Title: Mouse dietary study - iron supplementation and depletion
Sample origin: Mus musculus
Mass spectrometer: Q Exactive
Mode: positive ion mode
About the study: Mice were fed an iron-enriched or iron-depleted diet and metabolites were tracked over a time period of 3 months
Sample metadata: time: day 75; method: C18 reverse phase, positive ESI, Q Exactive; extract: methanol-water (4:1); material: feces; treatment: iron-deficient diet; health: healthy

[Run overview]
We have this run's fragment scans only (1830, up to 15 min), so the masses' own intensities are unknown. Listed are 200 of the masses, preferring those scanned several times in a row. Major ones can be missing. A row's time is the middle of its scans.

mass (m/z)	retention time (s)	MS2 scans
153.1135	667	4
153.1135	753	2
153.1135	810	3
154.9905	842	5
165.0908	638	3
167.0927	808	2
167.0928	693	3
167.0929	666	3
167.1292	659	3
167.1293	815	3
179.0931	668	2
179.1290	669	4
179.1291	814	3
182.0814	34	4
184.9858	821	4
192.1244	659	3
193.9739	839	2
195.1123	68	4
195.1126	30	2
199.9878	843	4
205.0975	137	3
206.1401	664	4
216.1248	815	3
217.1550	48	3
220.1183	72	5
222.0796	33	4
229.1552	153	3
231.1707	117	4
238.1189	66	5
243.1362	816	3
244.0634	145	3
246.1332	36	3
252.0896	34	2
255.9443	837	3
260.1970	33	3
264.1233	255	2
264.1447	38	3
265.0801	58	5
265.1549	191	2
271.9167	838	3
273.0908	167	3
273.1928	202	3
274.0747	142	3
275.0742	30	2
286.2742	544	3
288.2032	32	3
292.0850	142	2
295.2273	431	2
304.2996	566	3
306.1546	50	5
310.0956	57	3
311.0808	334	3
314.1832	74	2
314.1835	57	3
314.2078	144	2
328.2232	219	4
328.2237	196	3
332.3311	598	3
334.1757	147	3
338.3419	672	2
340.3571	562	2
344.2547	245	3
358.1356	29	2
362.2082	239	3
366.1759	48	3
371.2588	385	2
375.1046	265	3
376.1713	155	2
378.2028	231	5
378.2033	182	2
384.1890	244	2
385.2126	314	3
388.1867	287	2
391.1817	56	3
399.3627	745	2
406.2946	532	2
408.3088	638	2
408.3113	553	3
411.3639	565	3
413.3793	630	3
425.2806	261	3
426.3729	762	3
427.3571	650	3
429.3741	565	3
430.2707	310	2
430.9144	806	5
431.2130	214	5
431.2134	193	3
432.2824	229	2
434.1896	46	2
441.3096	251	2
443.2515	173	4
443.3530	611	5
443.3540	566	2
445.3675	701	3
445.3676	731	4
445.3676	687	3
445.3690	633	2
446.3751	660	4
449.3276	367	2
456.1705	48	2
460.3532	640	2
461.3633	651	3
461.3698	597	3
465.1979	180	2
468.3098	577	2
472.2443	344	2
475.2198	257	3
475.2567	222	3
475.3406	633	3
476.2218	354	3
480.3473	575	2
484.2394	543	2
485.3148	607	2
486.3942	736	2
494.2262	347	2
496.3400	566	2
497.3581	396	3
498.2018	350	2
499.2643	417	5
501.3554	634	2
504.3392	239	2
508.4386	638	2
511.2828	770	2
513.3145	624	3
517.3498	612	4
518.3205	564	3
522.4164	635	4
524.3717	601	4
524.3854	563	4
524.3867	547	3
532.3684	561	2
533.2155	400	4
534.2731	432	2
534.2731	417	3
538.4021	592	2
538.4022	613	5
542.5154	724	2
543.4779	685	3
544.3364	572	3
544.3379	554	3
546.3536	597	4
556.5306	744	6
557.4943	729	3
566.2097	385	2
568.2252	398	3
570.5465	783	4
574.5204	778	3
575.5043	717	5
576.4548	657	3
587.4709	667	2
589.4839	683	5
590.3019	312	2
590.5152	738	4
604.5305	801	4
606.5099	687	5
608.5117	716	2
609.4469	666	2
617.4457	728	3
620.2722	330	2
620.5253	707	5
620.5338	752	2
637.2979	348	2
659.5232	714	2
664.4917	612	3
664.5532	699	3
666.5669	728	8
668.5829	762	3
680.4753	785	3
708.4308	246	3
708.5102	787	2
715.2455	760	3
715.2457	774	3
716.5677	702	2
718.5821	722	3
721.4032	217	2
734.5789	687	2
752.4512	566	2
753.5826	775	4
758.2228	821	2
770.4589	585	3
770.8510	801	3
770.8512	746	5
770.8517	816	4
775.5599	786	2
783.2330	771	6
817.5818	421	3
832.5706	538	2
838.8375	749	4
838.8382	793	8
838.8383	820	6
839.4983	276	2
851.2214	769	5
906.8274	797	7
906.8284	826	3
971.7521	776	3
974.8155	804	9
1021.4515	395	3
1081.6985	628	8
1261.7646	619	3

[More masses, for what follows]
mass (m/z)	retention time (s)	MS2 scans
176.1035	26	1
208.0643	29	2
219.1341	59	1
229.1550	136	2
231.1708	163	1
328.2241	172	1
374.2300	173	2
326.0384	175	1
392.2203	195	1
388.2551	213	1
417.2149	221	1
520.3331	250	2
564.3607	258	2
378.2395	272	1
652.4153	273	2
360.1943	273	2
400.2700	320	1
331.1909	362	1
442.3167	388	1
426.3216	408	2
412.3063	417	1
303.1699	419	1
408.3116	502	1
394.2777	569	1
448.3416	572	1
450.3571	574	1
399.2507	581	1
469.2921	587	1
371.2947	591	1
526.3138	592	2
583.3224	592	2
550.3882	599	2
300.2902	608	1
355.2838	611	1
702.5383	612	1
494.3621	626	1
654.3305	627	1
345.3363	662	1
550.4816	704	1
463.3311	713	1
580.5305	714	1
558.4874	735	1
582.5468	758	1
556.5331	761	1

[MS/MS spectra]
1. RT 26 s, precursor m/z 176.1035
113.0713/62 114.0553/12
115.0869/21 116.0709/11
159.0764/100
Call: Neutral formula C6H13N3O3 ([M+H]+); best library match Citrulline, SMILES N=C(O)NCCCC(N)C(=O)O.
Annotated peaks:
- 113.0713 = C5H9N2O+ (loss of CH5NO2)
- 114.0553 = C5H8NO2+ (loss of CH6N2O)
- 115.0869 = C5H11N2O+ (loss of CH3NO2)
- 116.0709 = C5H10NO2+ (*CCCC(N)C(=O)O)
- 159.0764 = C6H11N2O3+ (loss of NH3)

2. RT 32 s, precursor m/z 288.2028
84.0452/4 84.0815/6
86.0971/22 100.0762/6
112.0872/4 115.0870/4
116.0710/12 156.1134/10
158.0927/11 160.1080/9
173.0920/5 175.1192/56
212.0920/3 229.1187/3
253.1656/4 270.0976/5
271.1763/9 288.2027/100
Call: [M+H]+ of C12H25N5O3. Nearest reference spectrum isoleucylarginine, CCC(C)C(N)C(=O)NC(CCCN=C(N)N)C(=O)O; the fit is partial, so an isomer is as likely.
Annotated peaks:
- 84.0452 = C4H6NO+
- 84.0815 = C5H10N+
- 86.0971 = C5H12N+
- 100.0762 = C5H10NO+
- 112.0872 = C5H10N3+
- 115.0870 = C5H11N2O+
- 116.0710 = C5H10NO2+
- 156.1134 = C7H14N3O+
- 158.0927 = C6H12N3O2+
- 175.1192 = C6H15N4O2+
- 253.1656 = C12H21N4O2+ (loss of H2O + NH3)
- 288.2027 = C12H26N5O3+ (precursor)

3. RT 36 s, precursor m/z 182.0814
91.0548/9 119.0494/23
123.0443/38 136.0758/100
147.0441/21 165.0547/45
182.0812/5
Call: C9H11NO3, seen as [M+H]+. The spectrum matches Tyrosine, NC(Cc1ccc(O)cc1)C(=O)O (MSI level 2). Regioisomers cannot be ruled out by MS2.
Annotated peaks:
- 91.0548 = C7H7+ (loss of C2H5NO3)
- 119.0494 = C8H7O+ (loss of CH5NO2)
- 123.0443 = C7H7O2+ (loss of C2H5NO)
- 136.0758 = C8H10NO+ (loss of CH2O2)
- 147.0441 = C9H7O2+ (loss of H2O + NH3)
- 165.0547 = C9H9O3+ (loss of NH3)
- 182.0812 = C9H12NO3+ (precursor)

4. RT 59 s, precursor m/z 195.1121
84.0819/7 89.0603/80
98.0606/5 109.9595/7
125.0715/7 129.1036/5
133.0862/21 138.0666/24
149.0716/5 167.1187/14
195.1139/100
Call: Tentatively O=C1C2CCCN2C(=O)C2CCCN12 or a related isomer (C10H14N2O2, [M+H]+). Estimated probability 0.62.
Annotated peaks:
- 84.0819 = C5H10N+
- 98.0606 = C5H8NO+ (loss of C5H7NO)
- 125.0715 = C6H9N2O+ (loss of C4H6O)
- 149.0716 = C8H9N2O+ (loss of C2H6O)
- 167.1187 = C9H15N2O+ (loss of CO)
- 195.1139 = C10H15N2O2+ (precursor)

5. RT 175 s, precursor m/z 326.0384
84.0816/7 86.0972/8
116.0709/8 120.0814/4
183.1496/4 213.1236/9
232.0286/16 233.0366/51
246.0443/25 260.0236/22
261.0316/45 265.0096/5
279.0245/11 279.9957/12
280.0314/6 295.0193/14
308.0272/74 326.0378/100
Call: [M+H]+ of C11H11N5O3S2, probably Urothion, CSc1c(C(O)CO)sc2nc3nc(N)[nH]c(=O)c3nc12. Estimated probability 0.76.
Annotated peaks:
- 120.0814 = C8H10N+
- 232.0286 = C9H6N5OS+ (loss of C2H6O2S)
- 233.0366 = C9H7N5OS+•
- 246.0443 = C10H8N5OS+ (loss of CH4O2S)
- 260.0236 = C10H6N5O2S+
- 261.0316 = C10H7N5O2S+•
- 279.0245 = C10H9N5OS2+•
- 279.9957 = C9H6N5O2S2+ (loss of C2H6O)
- 295.0193 = C10H9N5O2S2+•
- 308.0272 = C11H10N5O2S2+ (loss of H2O)
- 326.0378 = C11H12N5O3S2+ (precursor)
Chance of each structure for C11H11N5O3S2 [M+H]+:
- Urothion, CSc1c(C(O)CO)sc2nc3nc(N)[nH]c(=O)c3nc12 (0.76)
- not listed (0.24)

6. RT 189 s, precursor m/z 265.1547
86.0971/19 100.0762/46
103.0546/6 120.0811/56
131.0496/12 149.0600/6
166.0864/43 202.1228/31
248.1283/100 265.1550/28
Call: Tentatively 2-(5-aminopentanoylamino)-3-phenylpropanoic acid, NCCCCC(=O)NC(Cc1ccccc1)C(=O)O (C14H20N2O3, [M+H]+). Estimated probability 0.60.
Annotated peaks:
- 86.0971 = C5H12N+
- 100.0762 = C5H10NO+
- 103.0546 = C8H7+
- 120.0811 = C8H10N+
- 131.0496 = C9H7O+
- 149.0600 = C9H9O2+
- 166.0864 = C9H12NO2+ (loss of C5H9NO)
- 202.1228 = C13H16NO+ (loss of CH5NO2)
- 248.1283 = C14H18NO3+ (loss of NH3)
- 265.1550 = C14H21N2O3+ (precursor)
Chance of each structure for C14H20N2O3 [M+H]+:
- 2-(5-aminopentanoylamino)-3-phenylpropanoic acid, NCCCCC(=O)NC(Cc1ccccc1)C(=O)O (0.60)
- not listed (0.40)

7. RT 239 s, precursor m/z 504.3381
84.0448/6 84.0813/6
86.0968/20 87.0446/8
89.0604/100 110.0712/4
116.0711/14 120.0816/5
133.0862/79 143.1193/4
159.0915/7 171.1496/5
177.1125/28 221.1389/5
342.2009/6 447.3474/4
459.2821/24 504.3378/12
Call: Tentatively CCOCCOCCOCCOCCOCCOCCOCCOCCOCCOCCO (C22H46O11, [M+NH4]+). Estimated probability 0.61.
Annotated peaks:
- 87.0446 = C4H7O2+
- 89.0604 = C4H9O2+
- 133.0862 = C6H13O3+
- 177.1125 = C8H17O4+
- 221.1389 = C10H21O5+
- 459.2821 = C20H43O11+ (loss of C2H7N)
- 504.3378 = C22H50NO11+ (precursor)
Chance of each structure for C22H46O11 [M+NH4]+:
- CCOCCOCCOCCOCCOCCOCCOCCOCCOCCOCCO (0.61)
- OCCOCCOCCOCCOCCCCOCCOCCOCCOCCOCCO (0.03)
- not listed (0.36)

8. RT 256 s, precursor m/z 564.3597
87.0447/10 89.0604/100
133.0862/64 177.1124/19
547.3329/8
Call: Level 2: dodecaethylene glycol | C24H50O13 | [M+NH4]+ | C(COCCOCCOCCOCCOCCOCCOCCO)OCCOCCOCCOCCO Regioisomers cannot be ruled out by MS2.
Annotated peaks:
- 87.0447 = C4H7O2+
- 89.0604 = C4H9O2+ (*CCOCCO)
- 133.0862 = C6H13O3+ (*CCOCCOCCO)
- 177.1124 = C8H17O4+ (*CCOCCOCCOCCO)
- 547.3329 = C24H51O13+ (loss of NH3)

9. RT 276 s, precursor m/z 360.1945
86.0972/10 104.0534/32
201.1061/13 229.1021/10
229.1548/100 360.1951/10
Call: Tentatively Met-Pro-Ile, CCC(C)C(NC(=O)C1CCCN1C(=O)C(N)CCSC)C(=O)O or a related isomer (C16H29N3O4S, [M+H]+). Estimated probability 0.52.
Annotated peaks:
- 86.0972 = C5H12N+
- 104.0534 = C4H10NS+
- 201.1061 = C9H17N2OS+
- 229.1548 = C11H21N2O3+
- 360.1951 = C16H30N3O4S+ (precursor)
Chance of each structure for C16H29N3O4S [M+H]+:
- Met-Pro-Ile, CCC(C)C(NC(=O)C1CCCN1C(=O)C(N)CCSC)C(=O)O (0.22)
- Met-Pro-Leu, CSCCC(N)C(=O)N1CCCC1C(=O)NC(CC(C)C)C(=O)O (0.17)
- not listed (0.61)

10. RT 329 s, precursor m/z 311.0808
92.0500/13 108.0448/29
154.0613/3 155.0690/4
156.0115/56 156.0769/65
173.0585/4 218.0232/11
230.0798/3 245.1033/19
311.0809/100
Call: Neutral formula C12H14N4O4S ([M+H]+); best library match Sulfadimethoxine, SMILES COc1cc(NS(=O)(=O)c2ccc(N)cc2)nc(OC)n1.
Annotated peaks:
- 92.0500 = C6H6N+ (*c1ccc(N)cc1)
- 108.0448 = C6H6NO+
- 154.0613 = C6H8N3O2+ (*Nc1cc(OC)nc(OC)n1)
- 156.0115 = C6H6NO2S+ (*S(=O)(=O)c1ccc(N)cc1)
- 156.0769 = C6H10N3O2+ (*Nc1cc(OC)nc(OC)n1)
- 218.0232 = C6H8N3O4S+ (*S(=O)(=O)Nc1cc(OC)nc(OC)n1)
- 245.1033 = C12H13N4O2+ (loss of H2O2S)
- 311.0809 = C12H15N4O4S+ (precursor)

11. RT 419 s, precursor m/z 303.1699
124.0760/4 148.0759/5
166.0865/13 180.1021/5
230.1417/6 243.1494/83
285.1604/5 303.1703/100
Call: Tentatively CCC1=C(C)C(=O)NC1=Cc1[nH]c(C)c(CCC(=O)O)c1C or a related isomer (C17H22N2O3, [M+H]+). Estimated probability 0.52. Likely class: Tetrapyrroles and derivatives.
Annotated peaks:
- 124.0760 = C7H10NO+
- 148.0759 = C9H10NO+
- 166.0865 = C9H12NO2+
- 180.1021 = C10H14NO2+
- 243.1494 = C15H19N2O+ (loss of C2H4O2)
- 285.1604 = C17H21N2O2+ (loss of H2O)
- 303.1703 = C17H23N2O3+ (precursor)
Chance of each structure for C17H22N2O3 [M+H]+:
- CCC1=C(C)C(=O)NC1=Cc1[nH]c(C)c(CCC(=O)O)c1C (0.29)
- CCC1=C(CC)C(=Cc2[nH]cc(CCC(=O)O)c2C)NC1=O (0.05)
- CCC1=C(C)C(=O)NC1=Cc1cc(C)c(CCCC(=O)O)[nH]1 (0.04)
- not listed (0.62)

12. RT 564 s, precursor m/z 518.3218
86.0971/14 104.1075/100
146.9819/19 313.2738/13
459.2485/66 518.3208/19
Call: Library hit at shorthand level: LPC 16:0 | C24H50NO7P | [M+Na]+. The spectrum gives chain length, not branching or attachment site.
Annotated peaks:
- 86.0971 = C5H12N+
- 104.1075 = C5H14NO+
- 146.9819 = C2H5NaO4P+
- 313.2738 = C19H37O3+
- 459.2485 = C21H41NaO7P+ (loss of C3H9N)
- 518.3208 = C24H50NNaO7P+ (precursor)

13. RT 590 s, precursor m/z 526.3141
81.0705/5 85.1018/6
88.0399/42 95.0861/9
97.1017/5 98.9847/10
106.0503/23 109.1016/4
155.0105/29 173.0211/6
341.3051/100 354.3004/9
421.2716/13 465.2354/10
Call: Tentative: LPS 18:0 (C24H48NO9P, [M+H]+). Branching and the place of the chain on the backbone are not determined.
Annotated peaks:
- 95.0861 = C7H11+
- 97.1017 = C7H13+
- 98.9847 = H4O4P+
- 106.0503 = C3H8NO3+
- 109.1016 = C8H13+
- 155.0105 = C3H8O5P+
- 173.0211 = C3H10O6P+
- 341.3051 = C21H41O3+
- 354.3004 = C21H40NO3+
- 421.2716 = C21H42O6P+

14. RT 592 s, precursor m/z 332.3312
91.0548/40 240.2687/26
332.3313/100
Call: Benzyl-dimethyl-tetradecylammonium, CCCCCCCCCCCCCC[N+](C)(C)Cc1ccccc1 or a close isomer (C23H42N, [M]+). Estimated probability 0.97. Likely class: Benzene and substituted derivatives.
Annotated peaks:
- 91.0548 = C7H7+
- 240.2687 = C16H34N+ (loss of C7H8)
- 332.3313 = C23H42N+ (precursor)

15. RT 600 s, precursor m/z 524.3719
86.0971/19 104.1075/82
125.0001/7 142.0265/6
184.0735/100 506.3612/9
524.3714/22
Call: LPC 18:0, C26H54NO7P, [M+H]+; lysophosphatidylcholine by its class-specific fragments.
Annotated peaks:
- 86.0971 = C5H12N+
- 104.1075 = C5H14NO+
- 125.0001 = C2H6O4P+
- 142.0265 = C2H9NO4P+
- 184.0735 = C5H15NO4P+
- 506.3612 = C26H53NO6P+ (loss of H2O)
- 524.3714 = C26H55NO7P+ (precursor)

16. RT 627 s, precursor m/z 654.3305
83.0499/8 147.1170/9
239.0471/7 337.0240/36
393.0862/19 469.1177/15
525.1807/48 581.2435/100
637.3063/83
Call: Tentatively CC(C)(C)c1ccc(OP2(=O)OCC3(CO2)COP(=O)(Oc2ccc(C(C)(C)C)cc2C(C)(C)C)OC3)c(C(C)(C)C)c1 (C33H50O8P2, [M+NH4]+). Estimated probability 0.66.
Annotated peaks:
- 83.0499 = C5H7O+
- 147.1170 = C11H15+
- 239.0471 = C11H12O4P+
- 337.0240 = C11H15O8P2+
- 393.0862 = C15H23O8P2+
- 469.1177 = C21H27O8P2+
- 525.1807 = C25H35O8P2+
- 581.2435 = C29H43O8P2+ (loss of C4H11N)
- 637.3063 = C33H51O8P2+ (loss of NH3)
Chance of each structure for C33H50O8P2 [M+NH4]+:
- CC(C)(C)c1ccc(OP2(=O)OCC3(CO2)COP(=O)(Oc2ccc(C(C)(C)C)cc2C(C)(C)C)OC3)c(C(C)(C)C)c1 (0.66)
- not listed (0.34)

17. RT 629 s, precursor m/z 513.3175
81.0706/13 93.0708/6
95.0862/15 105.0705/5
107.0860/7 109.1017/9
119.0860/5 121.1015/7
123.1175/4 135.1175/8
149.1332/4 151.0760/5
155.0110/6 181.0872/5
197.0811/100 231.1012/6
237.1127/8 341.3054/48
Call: A weak lead: LPG 18:0, C24H49O9P, [M+H]+. Estimated probability 0.68.
Annotated peaks:
- 81.0706 = C6H9+
- 93.0708 = C7H9+
- 95.0862 = C7H11+
- 105.0705 = C8H9+
- 107.0860 = C8H11+
- 109.1017 = C8H13+
- 119.0860 = C9H11+
- 121.1015 = C9H13+
- 123.1175 = C9H15+
- 135.1175 = C10H15+
- 149.1332 = C11H17+
- 151.0760 = C9H11O2+
- 155.0110 = C3H8O5P+
- 181.0872 = C10H13O3+
- 197.0811 = C10H13O4+
- 231.1012 = C14H15O3+
- 237.1127 = C13H17O4+
- 341.3054 = C21H41O3+

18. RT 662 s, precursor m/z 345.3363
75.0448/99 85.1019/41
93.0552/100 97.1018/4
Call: [M+H]+ of MG O-18:0, C21H44O3. Estimated probability 0.98.
Annotated peaks:
- 75.0448 = C3H7O2+
- 85.1019 = C6H13+
- 93.0552 = C3H9O3+
- 97.1018 = C7H13+

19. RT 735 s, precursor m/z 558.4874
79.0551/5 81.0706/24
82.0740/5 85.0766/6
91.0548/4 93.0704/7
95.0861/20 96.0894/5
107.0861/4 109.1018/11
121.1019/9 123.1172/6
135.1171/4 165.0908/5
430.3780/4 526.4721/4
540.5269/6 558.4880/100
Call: Likely the lipid Cer 34:2;O2 (C34H65NO3, [M+Na]+). This ion alone may not settle the call. Estimated probability 0.79.
Annotated peaks:
- 79.0551 = C6H7+
- 81.0706 = C6H9+
- 91.0548 = C7H7+
- 93.0704 = C7H9+
- 95.0861 = C7H11+
- 107.0861 = C8H11+
- 109.1018 = C8H13+
- 121.1019 = C9H13+
- 123.1172 = C9H15+
- 135.1171 = C10H15+
- 165.0908 = C10H13O2+
- 558.4880 = C34H65NNaO3+ (precursor)

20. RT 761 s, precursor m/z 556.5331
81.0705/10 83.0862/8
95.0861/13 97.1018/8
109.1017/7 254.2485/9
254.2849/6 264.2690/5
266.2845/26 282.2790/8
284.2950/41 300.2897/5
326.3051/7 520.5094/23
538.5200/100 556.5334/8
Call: [M+H]+ of Cer 34:0;O3, C34H69NO4. Estimated probability 0.91.
Annotated peaks:
- 81.0705 = C6H9+
- 83.0862 = C6H11+
- 95.0861 = C7H11+
- 97.1018 = C7H13+
- 109.1017 = C8H13+
- 254.2485 = C16H32NO+
- 254.2849 = C17H36N+
- 264.2690 = C18H34N+
- 266.2845 = C18H36N+
- 282.2790 = C18H36NO+
- 284.2950 = C18H38NO+
- 300.2897 = C18H38NO2+
- 326.3051 = C20H40NO2+
- 520.5094 = C34H66NO2+ (loss of 2 H2O)
- 538.5200 = C34H68NO3+ (loss of H2O)
- 556.5334 = C34H70NO4+ (precursor)

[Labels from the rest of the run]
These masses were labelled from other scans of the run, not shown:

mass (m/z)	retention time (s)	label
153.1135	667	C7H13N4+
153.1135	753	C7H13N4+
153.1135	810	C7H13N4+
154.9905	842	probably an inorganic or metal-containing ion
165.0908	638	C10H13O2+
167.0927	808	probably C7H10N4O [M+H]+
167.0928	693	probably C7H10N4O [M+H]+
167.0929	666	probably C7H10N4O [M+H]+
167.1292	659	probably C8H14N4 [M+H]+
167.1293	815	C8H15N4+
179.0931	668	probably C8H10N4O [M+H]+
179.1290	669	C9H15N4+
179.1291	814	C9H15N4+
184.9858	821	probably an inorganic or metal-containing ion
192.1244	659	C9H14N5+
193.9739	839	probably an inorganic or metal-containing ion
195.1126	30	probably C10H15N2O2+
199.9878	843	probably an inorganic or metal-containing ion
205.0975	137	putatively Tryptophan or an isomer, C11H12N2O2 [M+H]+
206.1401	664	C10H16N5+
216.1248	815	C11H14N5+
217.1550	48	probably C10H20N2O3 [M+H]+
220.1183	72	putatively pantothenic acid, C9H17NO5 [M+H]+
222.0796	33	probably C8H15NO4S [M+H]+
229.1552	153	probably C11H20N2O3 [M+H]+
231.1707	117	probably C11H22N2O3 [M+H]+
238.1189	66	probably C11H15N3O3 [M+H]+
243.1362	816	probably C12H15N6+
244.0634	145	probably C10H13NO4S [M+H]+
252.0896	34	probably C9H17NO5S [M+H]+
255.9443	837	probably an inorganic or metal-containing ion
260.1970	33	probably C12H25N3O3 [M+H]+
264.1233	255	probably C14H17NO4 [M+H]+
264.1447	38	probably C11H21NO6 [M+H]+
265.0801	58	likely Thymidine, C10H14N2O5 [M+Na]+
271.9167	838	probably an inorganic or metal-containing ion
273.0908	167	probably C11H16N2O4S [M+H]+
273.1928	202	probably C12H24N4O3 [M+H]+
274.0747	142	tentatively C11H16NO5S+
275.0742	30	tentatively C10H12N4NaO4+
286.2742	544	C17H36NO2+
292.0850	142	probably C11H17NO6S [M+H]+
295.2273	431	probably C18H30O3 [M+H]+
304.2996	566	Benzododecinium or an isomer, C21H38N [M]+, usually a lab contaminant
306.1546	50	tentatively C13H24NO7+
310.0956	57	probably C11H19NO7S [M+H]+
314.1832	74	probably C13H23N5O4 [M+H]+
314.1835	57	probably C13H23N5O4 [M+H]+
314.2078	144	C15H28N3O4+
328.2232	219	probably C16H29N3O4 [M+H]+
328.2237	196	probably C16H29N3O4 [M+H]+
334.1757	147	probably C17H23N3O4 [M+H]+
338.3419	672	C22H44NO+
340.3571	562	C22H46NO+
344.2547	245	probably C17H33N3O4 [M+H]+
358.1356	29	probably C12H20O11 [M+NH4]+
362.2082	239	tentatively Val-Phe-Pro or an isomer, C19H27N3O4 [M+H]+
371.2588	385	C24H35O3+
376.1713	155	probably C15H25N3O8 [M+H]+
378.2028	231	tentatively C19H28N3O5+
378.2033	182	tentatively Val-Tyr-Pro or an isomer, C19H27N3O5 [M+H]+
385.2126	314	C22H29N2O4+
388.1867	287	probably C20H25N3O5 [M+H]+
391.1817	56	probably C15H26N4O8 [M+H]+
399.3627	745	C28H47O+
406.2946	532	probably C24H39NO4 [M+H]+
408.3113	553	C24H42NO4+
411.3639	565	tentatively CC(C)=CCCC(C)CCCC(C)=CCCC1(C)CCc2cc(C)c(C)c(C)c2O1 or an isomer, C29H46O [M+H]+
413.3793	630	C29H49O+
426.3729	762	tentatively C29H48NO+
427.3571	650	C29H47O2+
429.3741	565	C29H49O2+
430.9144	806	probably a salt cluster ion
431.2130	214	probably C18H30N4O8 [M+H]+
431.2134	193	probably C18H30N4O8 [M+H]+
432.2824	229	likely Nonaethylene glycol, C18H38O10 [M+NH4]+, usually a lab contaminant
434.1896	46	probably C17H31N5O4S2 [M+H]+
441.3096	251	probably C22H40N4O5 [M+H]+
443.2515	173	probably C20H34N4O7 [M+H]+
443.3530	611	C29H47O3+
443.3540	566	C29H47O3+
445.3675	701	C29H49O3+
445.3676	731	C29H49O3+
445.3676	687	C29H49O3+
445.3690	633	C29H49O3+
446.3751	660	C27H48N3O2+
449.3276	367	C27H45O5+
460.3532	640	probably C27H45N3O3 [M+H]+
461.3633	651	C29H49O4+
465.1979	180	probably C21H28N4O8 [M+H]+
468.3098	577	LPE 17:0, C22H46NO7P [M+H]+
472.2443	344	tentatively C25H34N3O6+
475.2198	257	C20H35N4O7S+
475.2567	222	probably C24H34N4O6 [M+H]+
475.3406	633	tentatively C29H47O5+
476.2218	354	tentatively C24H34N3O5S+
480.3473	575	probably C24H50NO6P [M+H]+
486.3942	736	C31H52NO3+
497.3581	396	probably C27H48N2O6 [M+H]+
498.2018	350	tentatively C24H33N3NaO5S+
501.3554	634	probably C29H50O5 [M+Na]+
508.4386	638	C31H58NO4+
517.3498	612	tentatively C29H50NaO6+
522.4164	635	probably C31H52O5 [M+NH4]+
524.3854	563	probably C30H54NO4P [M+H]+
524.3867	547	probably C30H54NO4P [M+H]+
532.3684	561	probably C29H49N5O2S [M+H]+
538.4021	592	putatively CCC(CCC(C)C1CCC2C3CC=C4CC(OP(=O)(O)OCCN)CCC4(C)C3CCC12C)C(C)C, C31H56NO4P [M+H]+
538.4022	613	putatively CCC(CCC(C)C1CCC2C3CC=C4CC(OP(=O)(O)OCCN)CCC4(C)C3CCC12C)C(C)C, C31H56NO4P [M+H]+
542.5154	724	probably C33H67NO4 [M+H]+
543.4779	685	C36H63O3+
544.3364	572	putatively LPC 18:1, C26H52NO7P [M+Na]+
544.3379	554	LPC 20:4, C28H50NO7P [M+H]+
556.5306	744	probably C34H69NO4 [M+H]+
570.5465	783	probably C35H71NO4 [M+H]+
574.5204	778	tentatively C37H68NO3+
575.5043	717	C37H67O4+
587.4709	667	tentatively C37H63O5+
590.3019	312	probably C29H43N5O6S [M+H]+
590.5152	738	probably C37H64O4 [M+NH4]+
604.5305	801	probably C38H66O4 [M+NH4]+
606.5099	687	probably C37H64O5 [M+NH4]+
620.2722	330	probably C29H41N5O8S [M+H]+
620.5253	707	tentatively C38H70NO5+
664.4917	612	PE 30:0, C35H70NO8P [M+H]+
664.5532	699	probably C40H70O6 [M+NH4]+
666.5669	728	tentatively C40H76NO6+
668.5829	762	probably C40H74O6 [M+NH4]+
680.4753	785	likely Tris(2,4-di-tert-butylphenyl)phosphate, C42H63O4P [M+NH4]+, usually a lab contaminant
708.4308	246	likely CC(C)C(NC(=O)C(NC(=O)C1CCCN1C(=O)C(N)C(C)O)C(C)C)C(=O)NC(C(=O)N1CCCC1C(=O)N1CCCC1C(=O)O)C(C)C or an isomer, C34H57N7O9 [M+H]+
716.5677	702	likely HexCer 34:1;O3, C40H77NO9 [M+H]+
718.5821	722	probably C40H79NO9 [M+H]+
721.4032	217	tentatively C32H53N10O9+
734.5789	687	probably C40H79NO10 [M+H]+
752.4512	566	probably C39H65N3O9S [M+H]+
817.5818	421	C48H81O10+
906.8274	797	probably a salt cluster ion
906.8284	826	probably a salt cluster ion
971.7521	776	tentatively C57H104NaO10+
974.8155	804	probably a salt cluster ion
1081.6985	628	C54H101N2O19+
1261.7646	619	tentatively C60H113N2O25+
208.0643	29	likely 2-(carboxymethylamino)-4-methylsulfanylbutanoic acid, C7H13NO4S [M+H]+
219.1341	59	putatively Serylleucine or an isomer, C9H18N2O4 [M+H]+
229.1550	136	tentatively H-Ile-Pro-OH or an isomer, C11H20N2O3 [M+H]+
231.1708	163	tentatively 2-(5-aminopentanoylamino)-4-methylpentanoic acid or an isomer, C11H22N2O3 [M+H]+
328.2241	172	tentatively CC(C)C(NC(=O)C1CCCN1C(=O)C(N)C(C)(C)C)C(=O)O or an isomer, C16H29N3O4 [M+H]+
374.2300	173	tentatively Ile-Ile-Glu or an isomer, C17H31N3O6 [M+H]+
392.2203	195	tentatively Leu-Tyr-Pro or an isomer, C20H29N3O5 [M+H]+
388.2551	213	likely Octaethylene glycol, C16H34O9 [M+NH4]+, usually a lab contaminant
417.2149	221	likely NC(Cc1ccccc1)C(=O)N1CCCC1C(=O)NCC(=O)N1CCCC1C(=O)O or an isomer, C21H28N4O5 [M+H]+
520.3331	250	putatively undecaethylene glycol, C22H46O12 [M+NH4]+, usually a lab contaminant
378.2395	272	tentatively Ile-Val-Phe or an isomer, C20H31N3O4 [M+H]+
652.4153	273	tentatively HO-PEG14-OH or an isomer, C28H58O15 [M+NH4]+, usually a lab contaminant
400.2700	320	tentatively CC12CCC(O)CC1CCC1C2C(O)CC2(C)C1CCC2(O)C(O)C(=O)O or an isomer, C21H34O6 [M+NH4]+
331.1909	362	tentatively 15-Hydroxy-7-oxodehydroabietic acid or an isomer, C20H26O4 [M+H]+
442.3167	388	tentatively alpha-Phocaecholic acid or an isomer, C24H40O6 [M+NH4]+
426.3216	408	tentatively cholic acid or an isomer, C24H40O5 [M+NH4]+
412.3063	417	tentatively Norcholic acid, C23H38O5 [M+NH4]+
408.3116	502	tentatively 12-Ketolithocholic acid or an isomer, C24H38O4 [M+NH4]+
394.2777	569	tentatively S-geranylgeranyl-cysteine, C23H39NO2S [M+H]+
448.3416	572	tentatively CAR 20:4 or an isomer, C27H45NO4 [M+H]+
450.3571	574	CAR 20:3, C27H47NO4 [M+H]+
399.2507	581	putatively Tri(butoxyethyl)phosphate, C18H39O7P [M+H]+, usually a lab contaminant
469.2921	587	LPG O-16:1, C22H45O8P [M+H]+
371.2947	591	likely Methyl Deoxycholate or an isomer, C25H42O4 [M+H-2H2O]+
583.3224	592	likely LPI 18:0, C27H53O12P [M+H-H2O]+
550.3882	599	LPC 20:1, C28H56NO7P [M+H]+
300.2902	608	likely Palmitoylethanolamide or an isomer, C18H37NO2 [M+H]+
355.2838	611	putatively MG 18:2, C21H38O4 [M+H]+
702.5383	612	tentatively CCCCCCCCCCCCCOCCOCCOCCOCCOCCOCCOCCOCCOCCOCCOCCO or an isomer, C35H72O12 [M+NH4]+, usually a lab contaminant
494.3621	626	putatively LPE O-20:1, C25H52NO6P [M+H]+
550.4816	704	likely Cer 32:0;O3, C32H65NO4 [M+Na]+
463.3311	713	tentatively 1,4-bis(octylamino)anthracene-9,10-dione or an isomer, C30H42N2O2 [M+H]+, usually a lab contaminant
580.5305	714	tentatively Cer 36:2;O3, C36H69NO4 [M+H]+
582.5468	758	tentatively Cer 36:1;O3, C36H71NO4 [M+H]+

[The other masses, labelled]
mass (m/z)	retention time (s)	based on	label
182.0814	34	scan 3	putatively Tyrosine, C9H11NO3 [M+H]+
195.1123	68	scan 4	tentatively O=C1C2CCCN2C(=O)C2CCCN12 or an isomer, C10H14N2O2 [M+H]+
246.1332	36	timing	probably [M+H-H2O]+ of the molecule that gives 264.1447 (C11H21NO6)
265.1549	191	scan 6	tentatively 2-(5-aminopentanoylamino)-3-phenylpropanoic acid, C14H20N2O3 [M+H]+
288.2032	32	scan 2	tentatively isoleucylarginine or an isomer, C12H25N5O3 [M+H]+
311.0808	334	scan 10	putatively Sulfadimethoxine, C12H14N4O4S [M+H]+, often an added standard
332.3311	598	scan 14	Benzyl-dimethyl-tetradecylammonium or an isomer, C23H42N [M]+, usually a lab contaminant
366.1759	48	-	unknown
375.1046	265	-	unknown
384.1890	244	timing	probably [M+Na]+ of the molecule that gives 362.2082 (tentatively Val-Phe-Pro or an isomer)
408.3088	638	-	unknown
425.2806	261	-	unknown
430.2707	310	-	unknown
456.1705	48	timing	probably [M+Na]+ of the molecule that gives 434.1896 (C17H31N5O4S2)
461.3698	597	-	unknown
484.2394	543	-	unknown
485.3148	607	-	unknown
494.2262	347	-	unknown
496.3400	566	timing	probably [M+H]+ of the molecule that gives 518.3205 (putatively LPC 16:0)
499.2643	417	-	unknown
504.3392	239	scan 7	tentatively CCOCCOCCOCCOCCOCCOCCOCCOCCOCCOCCO, C22H46O11 [M+NH4]+, usually a lab contaminant
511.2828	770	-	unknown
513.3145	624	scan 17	tentatively LPG 18:0, C24H49O9P [M+H]+
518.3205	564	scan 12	putatively LPC 16:0, C24H50NO7P [M+Na]+
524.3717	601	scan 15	LPC 18:0, C26H54NO7P [M+H]+
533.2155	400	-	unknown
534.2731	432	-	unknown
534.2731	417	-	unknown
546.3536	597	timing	probably [M+Na]+ of the molecule that gives 524.3717 (LPC 18:0)
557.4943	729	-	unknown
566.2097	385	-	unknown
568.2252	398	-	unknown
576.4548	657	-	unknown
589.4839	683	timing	probably [M+H]+ of the molecule that gives 606.5099 (C37H64O5)
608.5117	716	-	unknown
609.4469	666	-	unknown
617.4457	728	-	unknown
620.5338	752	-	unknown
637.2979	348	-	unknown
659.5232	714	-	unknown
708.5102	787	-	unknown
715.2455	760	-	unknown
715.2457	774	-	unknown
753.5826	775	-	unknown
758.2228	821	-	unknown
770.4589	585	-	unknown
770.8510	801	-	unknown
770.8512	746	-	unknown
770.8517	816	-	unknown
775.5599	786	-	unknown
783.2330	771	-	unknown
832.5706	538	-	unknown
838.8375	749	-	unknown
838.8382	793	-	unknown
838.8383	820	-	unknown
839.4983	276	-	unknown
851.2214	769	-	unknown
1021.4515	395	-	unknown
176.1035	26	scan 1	putatively Citrulline, C6H13N3O3 [M+H]+
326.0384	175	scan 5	likely Urothion, C11H11N5O3S2 [M+H]+
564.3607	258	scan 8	putatively dodecaethylene glycol, C24H50O13 [M+NH4]+, usually a lab contaminant
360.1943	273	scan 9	tentatively Met-Pro-Ile or an isomer, C16H29N3O4S [M+H]+
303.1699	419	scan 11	tentatively CCC1=C(C)C(=O)NC1=Cc1[nH]c(C)c(CCC(=O)O)c1C or an isomer, C17H22N2O3 [M+H]+
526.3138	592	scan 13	tentatively LPS 18:0 or an isomer, C24H48NO9P [M+H]+
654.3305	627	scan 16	tentatively CC(C)(C)c1ccc(OP2(=O)OCC3(CO2)COP(=O)(Oc2ccc(C(C)(C)C)cc2C(C)(C)C)OC3)c(C(C)(C)C)c1, C33H50O8P2 [M+NH4]+, usually a lab contaminant
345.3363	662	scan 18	MG O-18:0, C21H44O3 [M+H]+
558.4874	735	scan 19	likely Cer 34:2;O2, C34H65NO3 [M+Na]+
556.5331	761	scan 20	Cer 34:0;O3, C34H69NO4 [M+H]+

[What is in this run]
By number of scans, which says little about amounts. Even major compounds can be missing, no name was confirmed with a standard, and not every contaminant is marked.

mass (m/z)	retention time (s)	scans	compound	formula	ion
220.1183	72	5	putatively pantothenic acid	C9H17NO5	[M+H]+
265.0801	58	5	likely Thymidine	C10H14N2O5	[M+Na]+
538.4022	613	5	putatively CCC(CCC(C)C1CCC2C3CC=C4CC(OP(=O)(O)OCCN)CCC4(C)C3CCC12C)C(C)C	C31H56NO4P	[M+H]+
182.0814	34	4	putatively Tyrosine	C9H11NO3	[M+H]+
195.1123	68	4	tentatively O=C1C2CCCN2C(=O)C2CCCN12 or an isomer	C10H14N2O2	[M+H]+
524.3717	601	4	LPC 18:0	C26H54NO7P	[M+H]+
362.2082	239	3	tentatively Val-Phe-Pro or an isomer	C19H27N3O4	[M+H]+
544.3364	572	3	putatively LPC 18:1	C26H52NO7P	[M+Na]+
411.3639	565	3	tentatively CC(C)=CCCC(C)CCCC(C)=CCCC1(C)CCc2cc(C)c(C)c(C)c2O1 or an isomer	C29H46O	[M+H]+
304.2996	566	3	Benzododecinium or an isomer, usually a lab contaminant	C21H38N	[M]+
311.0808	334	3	putatively Sulfadimethoxine, often an added standard	C12H14N4O4S	[M+H]+
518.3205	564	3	putatively LPC 16:0	C24H50NO7P	[M+Na]+
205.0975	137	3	putatively Tryptophan or an isomer	C11H12N2O2	[M+H]+
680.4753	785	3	likely Tris(2,4-di-tert-butylphenyl)phosphate, usually a lab contaminant	C42H63O4P	[M+NH4]+
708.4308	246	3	likely CC(C)C(NC(=O)C(NC(=O)C1CCCN1C(=O)C(N)C(C)O)C(C)C)C(=O)NC(C(=O)N1CCCC1C(=O)N1CCCC1C(=O)O)C(C)C or an isomer	C34H57N7O9	[M+H]+
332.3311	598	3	Benzyl-dimethyl-tetradecylammonium or an isomer, usually a lab contaminant	C23H42N	[M]+
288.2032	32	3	tentatively isoleucylarginine or an isomer	C12H25N5O3	[M+H]+
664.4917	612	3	PE 30:0	C35H70NO8P	[M+H]+
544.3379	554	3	LPC 20:4	C28H50NO7P	[M+H]+
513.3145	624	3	tentatively LPG 18:0	C24H49O9P	[M+H]+
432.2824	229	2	likely Nonaethylene glycol, usually a lab contaminant	C18H38O10	[M+NH4]+
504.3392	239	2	tentatively CCOCCOCCOCCOCCOCCOCCOCCOCCOCCOCCO, usually a lab contaminant	C22H46O11	[M+NH4]+
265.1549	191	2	tentatively 2-(5-aminopentanoylamino)-3-phenylpropanoic acid	C14H20N2O3	[M+H]+
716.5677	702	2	likely HexCer 34:1;O3	C40H77NO9	[M+H]+
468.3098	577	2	LPE 17:0	C22H46NO7P	[M+H]+
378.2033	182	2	tentatively Val-Tyr-Pro or an isomer	C19H27N3O5	[M+H]+
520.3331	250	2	putatively undecaethylene glycol, usually a lab contaminant	C22H46O12	[M+NH4]+
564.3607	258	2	putatively dodecaethylene glycol, usually a lab contaminant	C24H50O13	[M+NH4]+
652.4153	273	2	tentatively HO-PEG14-OH or an isomer, usually a lab contaminant	C28H58O15	[M+NH4]+
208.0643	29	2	likely 2-(carboxymethylamino)-4-methylsulfanylbutanoic acid	C7H13NO4S	[M+H]+
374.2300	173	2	tentatively Ile-Ile-Glu or an isomer	C17H31N3O6	[M+H]+
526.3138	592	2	tentatively LPS 18:0 or an isomer	C24H48NO9P	[M+H]+
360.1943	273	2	tentatively Met-Pro-Ile or an isomer	C16H29N3O4S	[M+H]+
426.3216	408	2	tentatively cholic acid or an isomer	C24H40O5	[M+NH4]+
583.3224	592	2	likely LPI 18:0	C27H53O12P	[M+H-H2O]+
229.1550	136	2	tentatively H-Ile-Pro-OH or an isomer	C11H20N2O3	[M+H]+
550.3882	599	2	LPC 20:1	C28H56NO7P	[M+H]+
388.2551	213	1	likely Octaethylene glycol, usually a lab contaminant	C16H34O9	[M+NH4]+
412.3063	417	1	tentatively Norcholic acid	C23H38O5	[M+NH4]+
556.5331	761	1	Cer 34:0;O3	C34H69NO4	[M+H]+
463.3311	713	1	tentatively 1,4-bis(octylamino)anthracene-9,10-dione or an isomer, usually a lab contaminant	C30H42N2O2	[M+H]+
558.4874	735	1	likely Cer 34:2;O2	C34H65NO3	[M+Na]+
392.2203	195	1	tentatively Leu-Tyr-Pro or an isomer	C20H29N3O5	[M+H]+
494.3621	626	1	putatively LPE O-20:1	C25H52NO6P	[M+H]+
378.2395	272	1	tentatively Ile-Val-Phe or an isomer	C20H31N3O4	[M+H]+
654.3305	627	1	tentatively CC(C)(C)c1ccc(OP2(=O)OCC3(CO2)COP(=O)(Oc2ccc(C(C)(C)C)cc2C(C)(C)C)OC3)c(C(C)(C)C)c1, usually a lab contaminant	C33H50O8P2	[M+NH4]+
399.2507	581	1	putatively Tri(butoxyethyl)phosphate, usually a lab contaminant	C18H39O7P	[M+H]+
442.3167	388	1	tentatively alpha-Phocaecholic acid or an isomer	C24H40O6	[M+NH4]+
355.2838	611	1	putatively MG 18:2	C21H38O4	[M+H]+
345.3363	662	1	MG O-18:0	C21H44O3	[M+H]+
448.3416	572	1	tentatively CAR 20:4 or an isomer	C27H45NO4	[M+H]+
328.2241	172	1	tentatively CC(C)C(NC(=O)C1CCCN1C(=O)C(N)C(C)(C)C)C(=O)O or an isomer	C16H29N3O4	[M+H]+
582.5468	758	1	tentatively Cer 36:1;O3	C36H71NO4	[M+H]+
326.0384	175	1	likely Urothion	C11H11N5O3S2	[M+H]+
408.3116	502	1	tentatively 12-Ketolithocholic acid or an isomer	C24H38O4	[M+NH4]+
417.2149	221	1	likely NC(Cc1ccccc1)C(=O)N1CCCC1C(=O)NCC(=O)N1CCCC1C(=O)O or an isomer	C21H28N4O5	[M+H]+
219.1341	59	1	putatively Serylleucine or an isomer	C9H18N2O4	[M+H]+
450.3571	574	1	CAR 20:3	C27H47NO4	[M+H]+
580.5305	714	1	tentatively Cer 36:2;O3	C36H69NO4	[M+H]+
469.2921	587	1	LPG O-16:1	C22H45O8P	[M+H]+
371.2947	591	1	likely Methyl Deoxycholate or an isomer	C25H42O4	[M+H-2H2O]+
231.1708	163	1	tentatively 2-(5-aminopentanoylamino)-4-methylpentanoic acid or an isomer	C11H22N2O3	[M+H]+
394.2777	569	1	tentatively S-geranylgeranyl-cysteine	C23H39NO2S	[M+H]+
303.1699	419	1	tentatively CCC1=C(C)C(=O)NC1=Cc1[nH]c(C)c(CCC(=O)O)c1C or an isomer	C17H22N2O3	[M+H]+
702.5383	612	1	tentatively CCCCCCCCCCCCCOCCOCCOCCOCCOCCOCCOCCOCCOCCOCCOCCO or an isomer, usually a lab contaminant	C35H72O12	[M+NH4]+
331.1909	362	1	tentatively 15-Hydroxy-7-oxodehydroabietic acid or an isomer	C20H26O4	[M+H]+
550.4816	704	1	likely Cer 32:0;O3	C32H65NO4	[M+Na]+
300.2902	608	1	likely Palmitoylethanolamide or an isomer	C18H37NO2	[M+H]+
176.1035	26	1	putatively Citrulline	C6H13N3O3	[M+H]+
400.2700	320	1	tentatively CC12CCC(O)CC1CCC1C2C(O)CC2(C)C1CCC2(O)C(O)C(=O)O or an isomer	C21H34O6	[M+NH4]+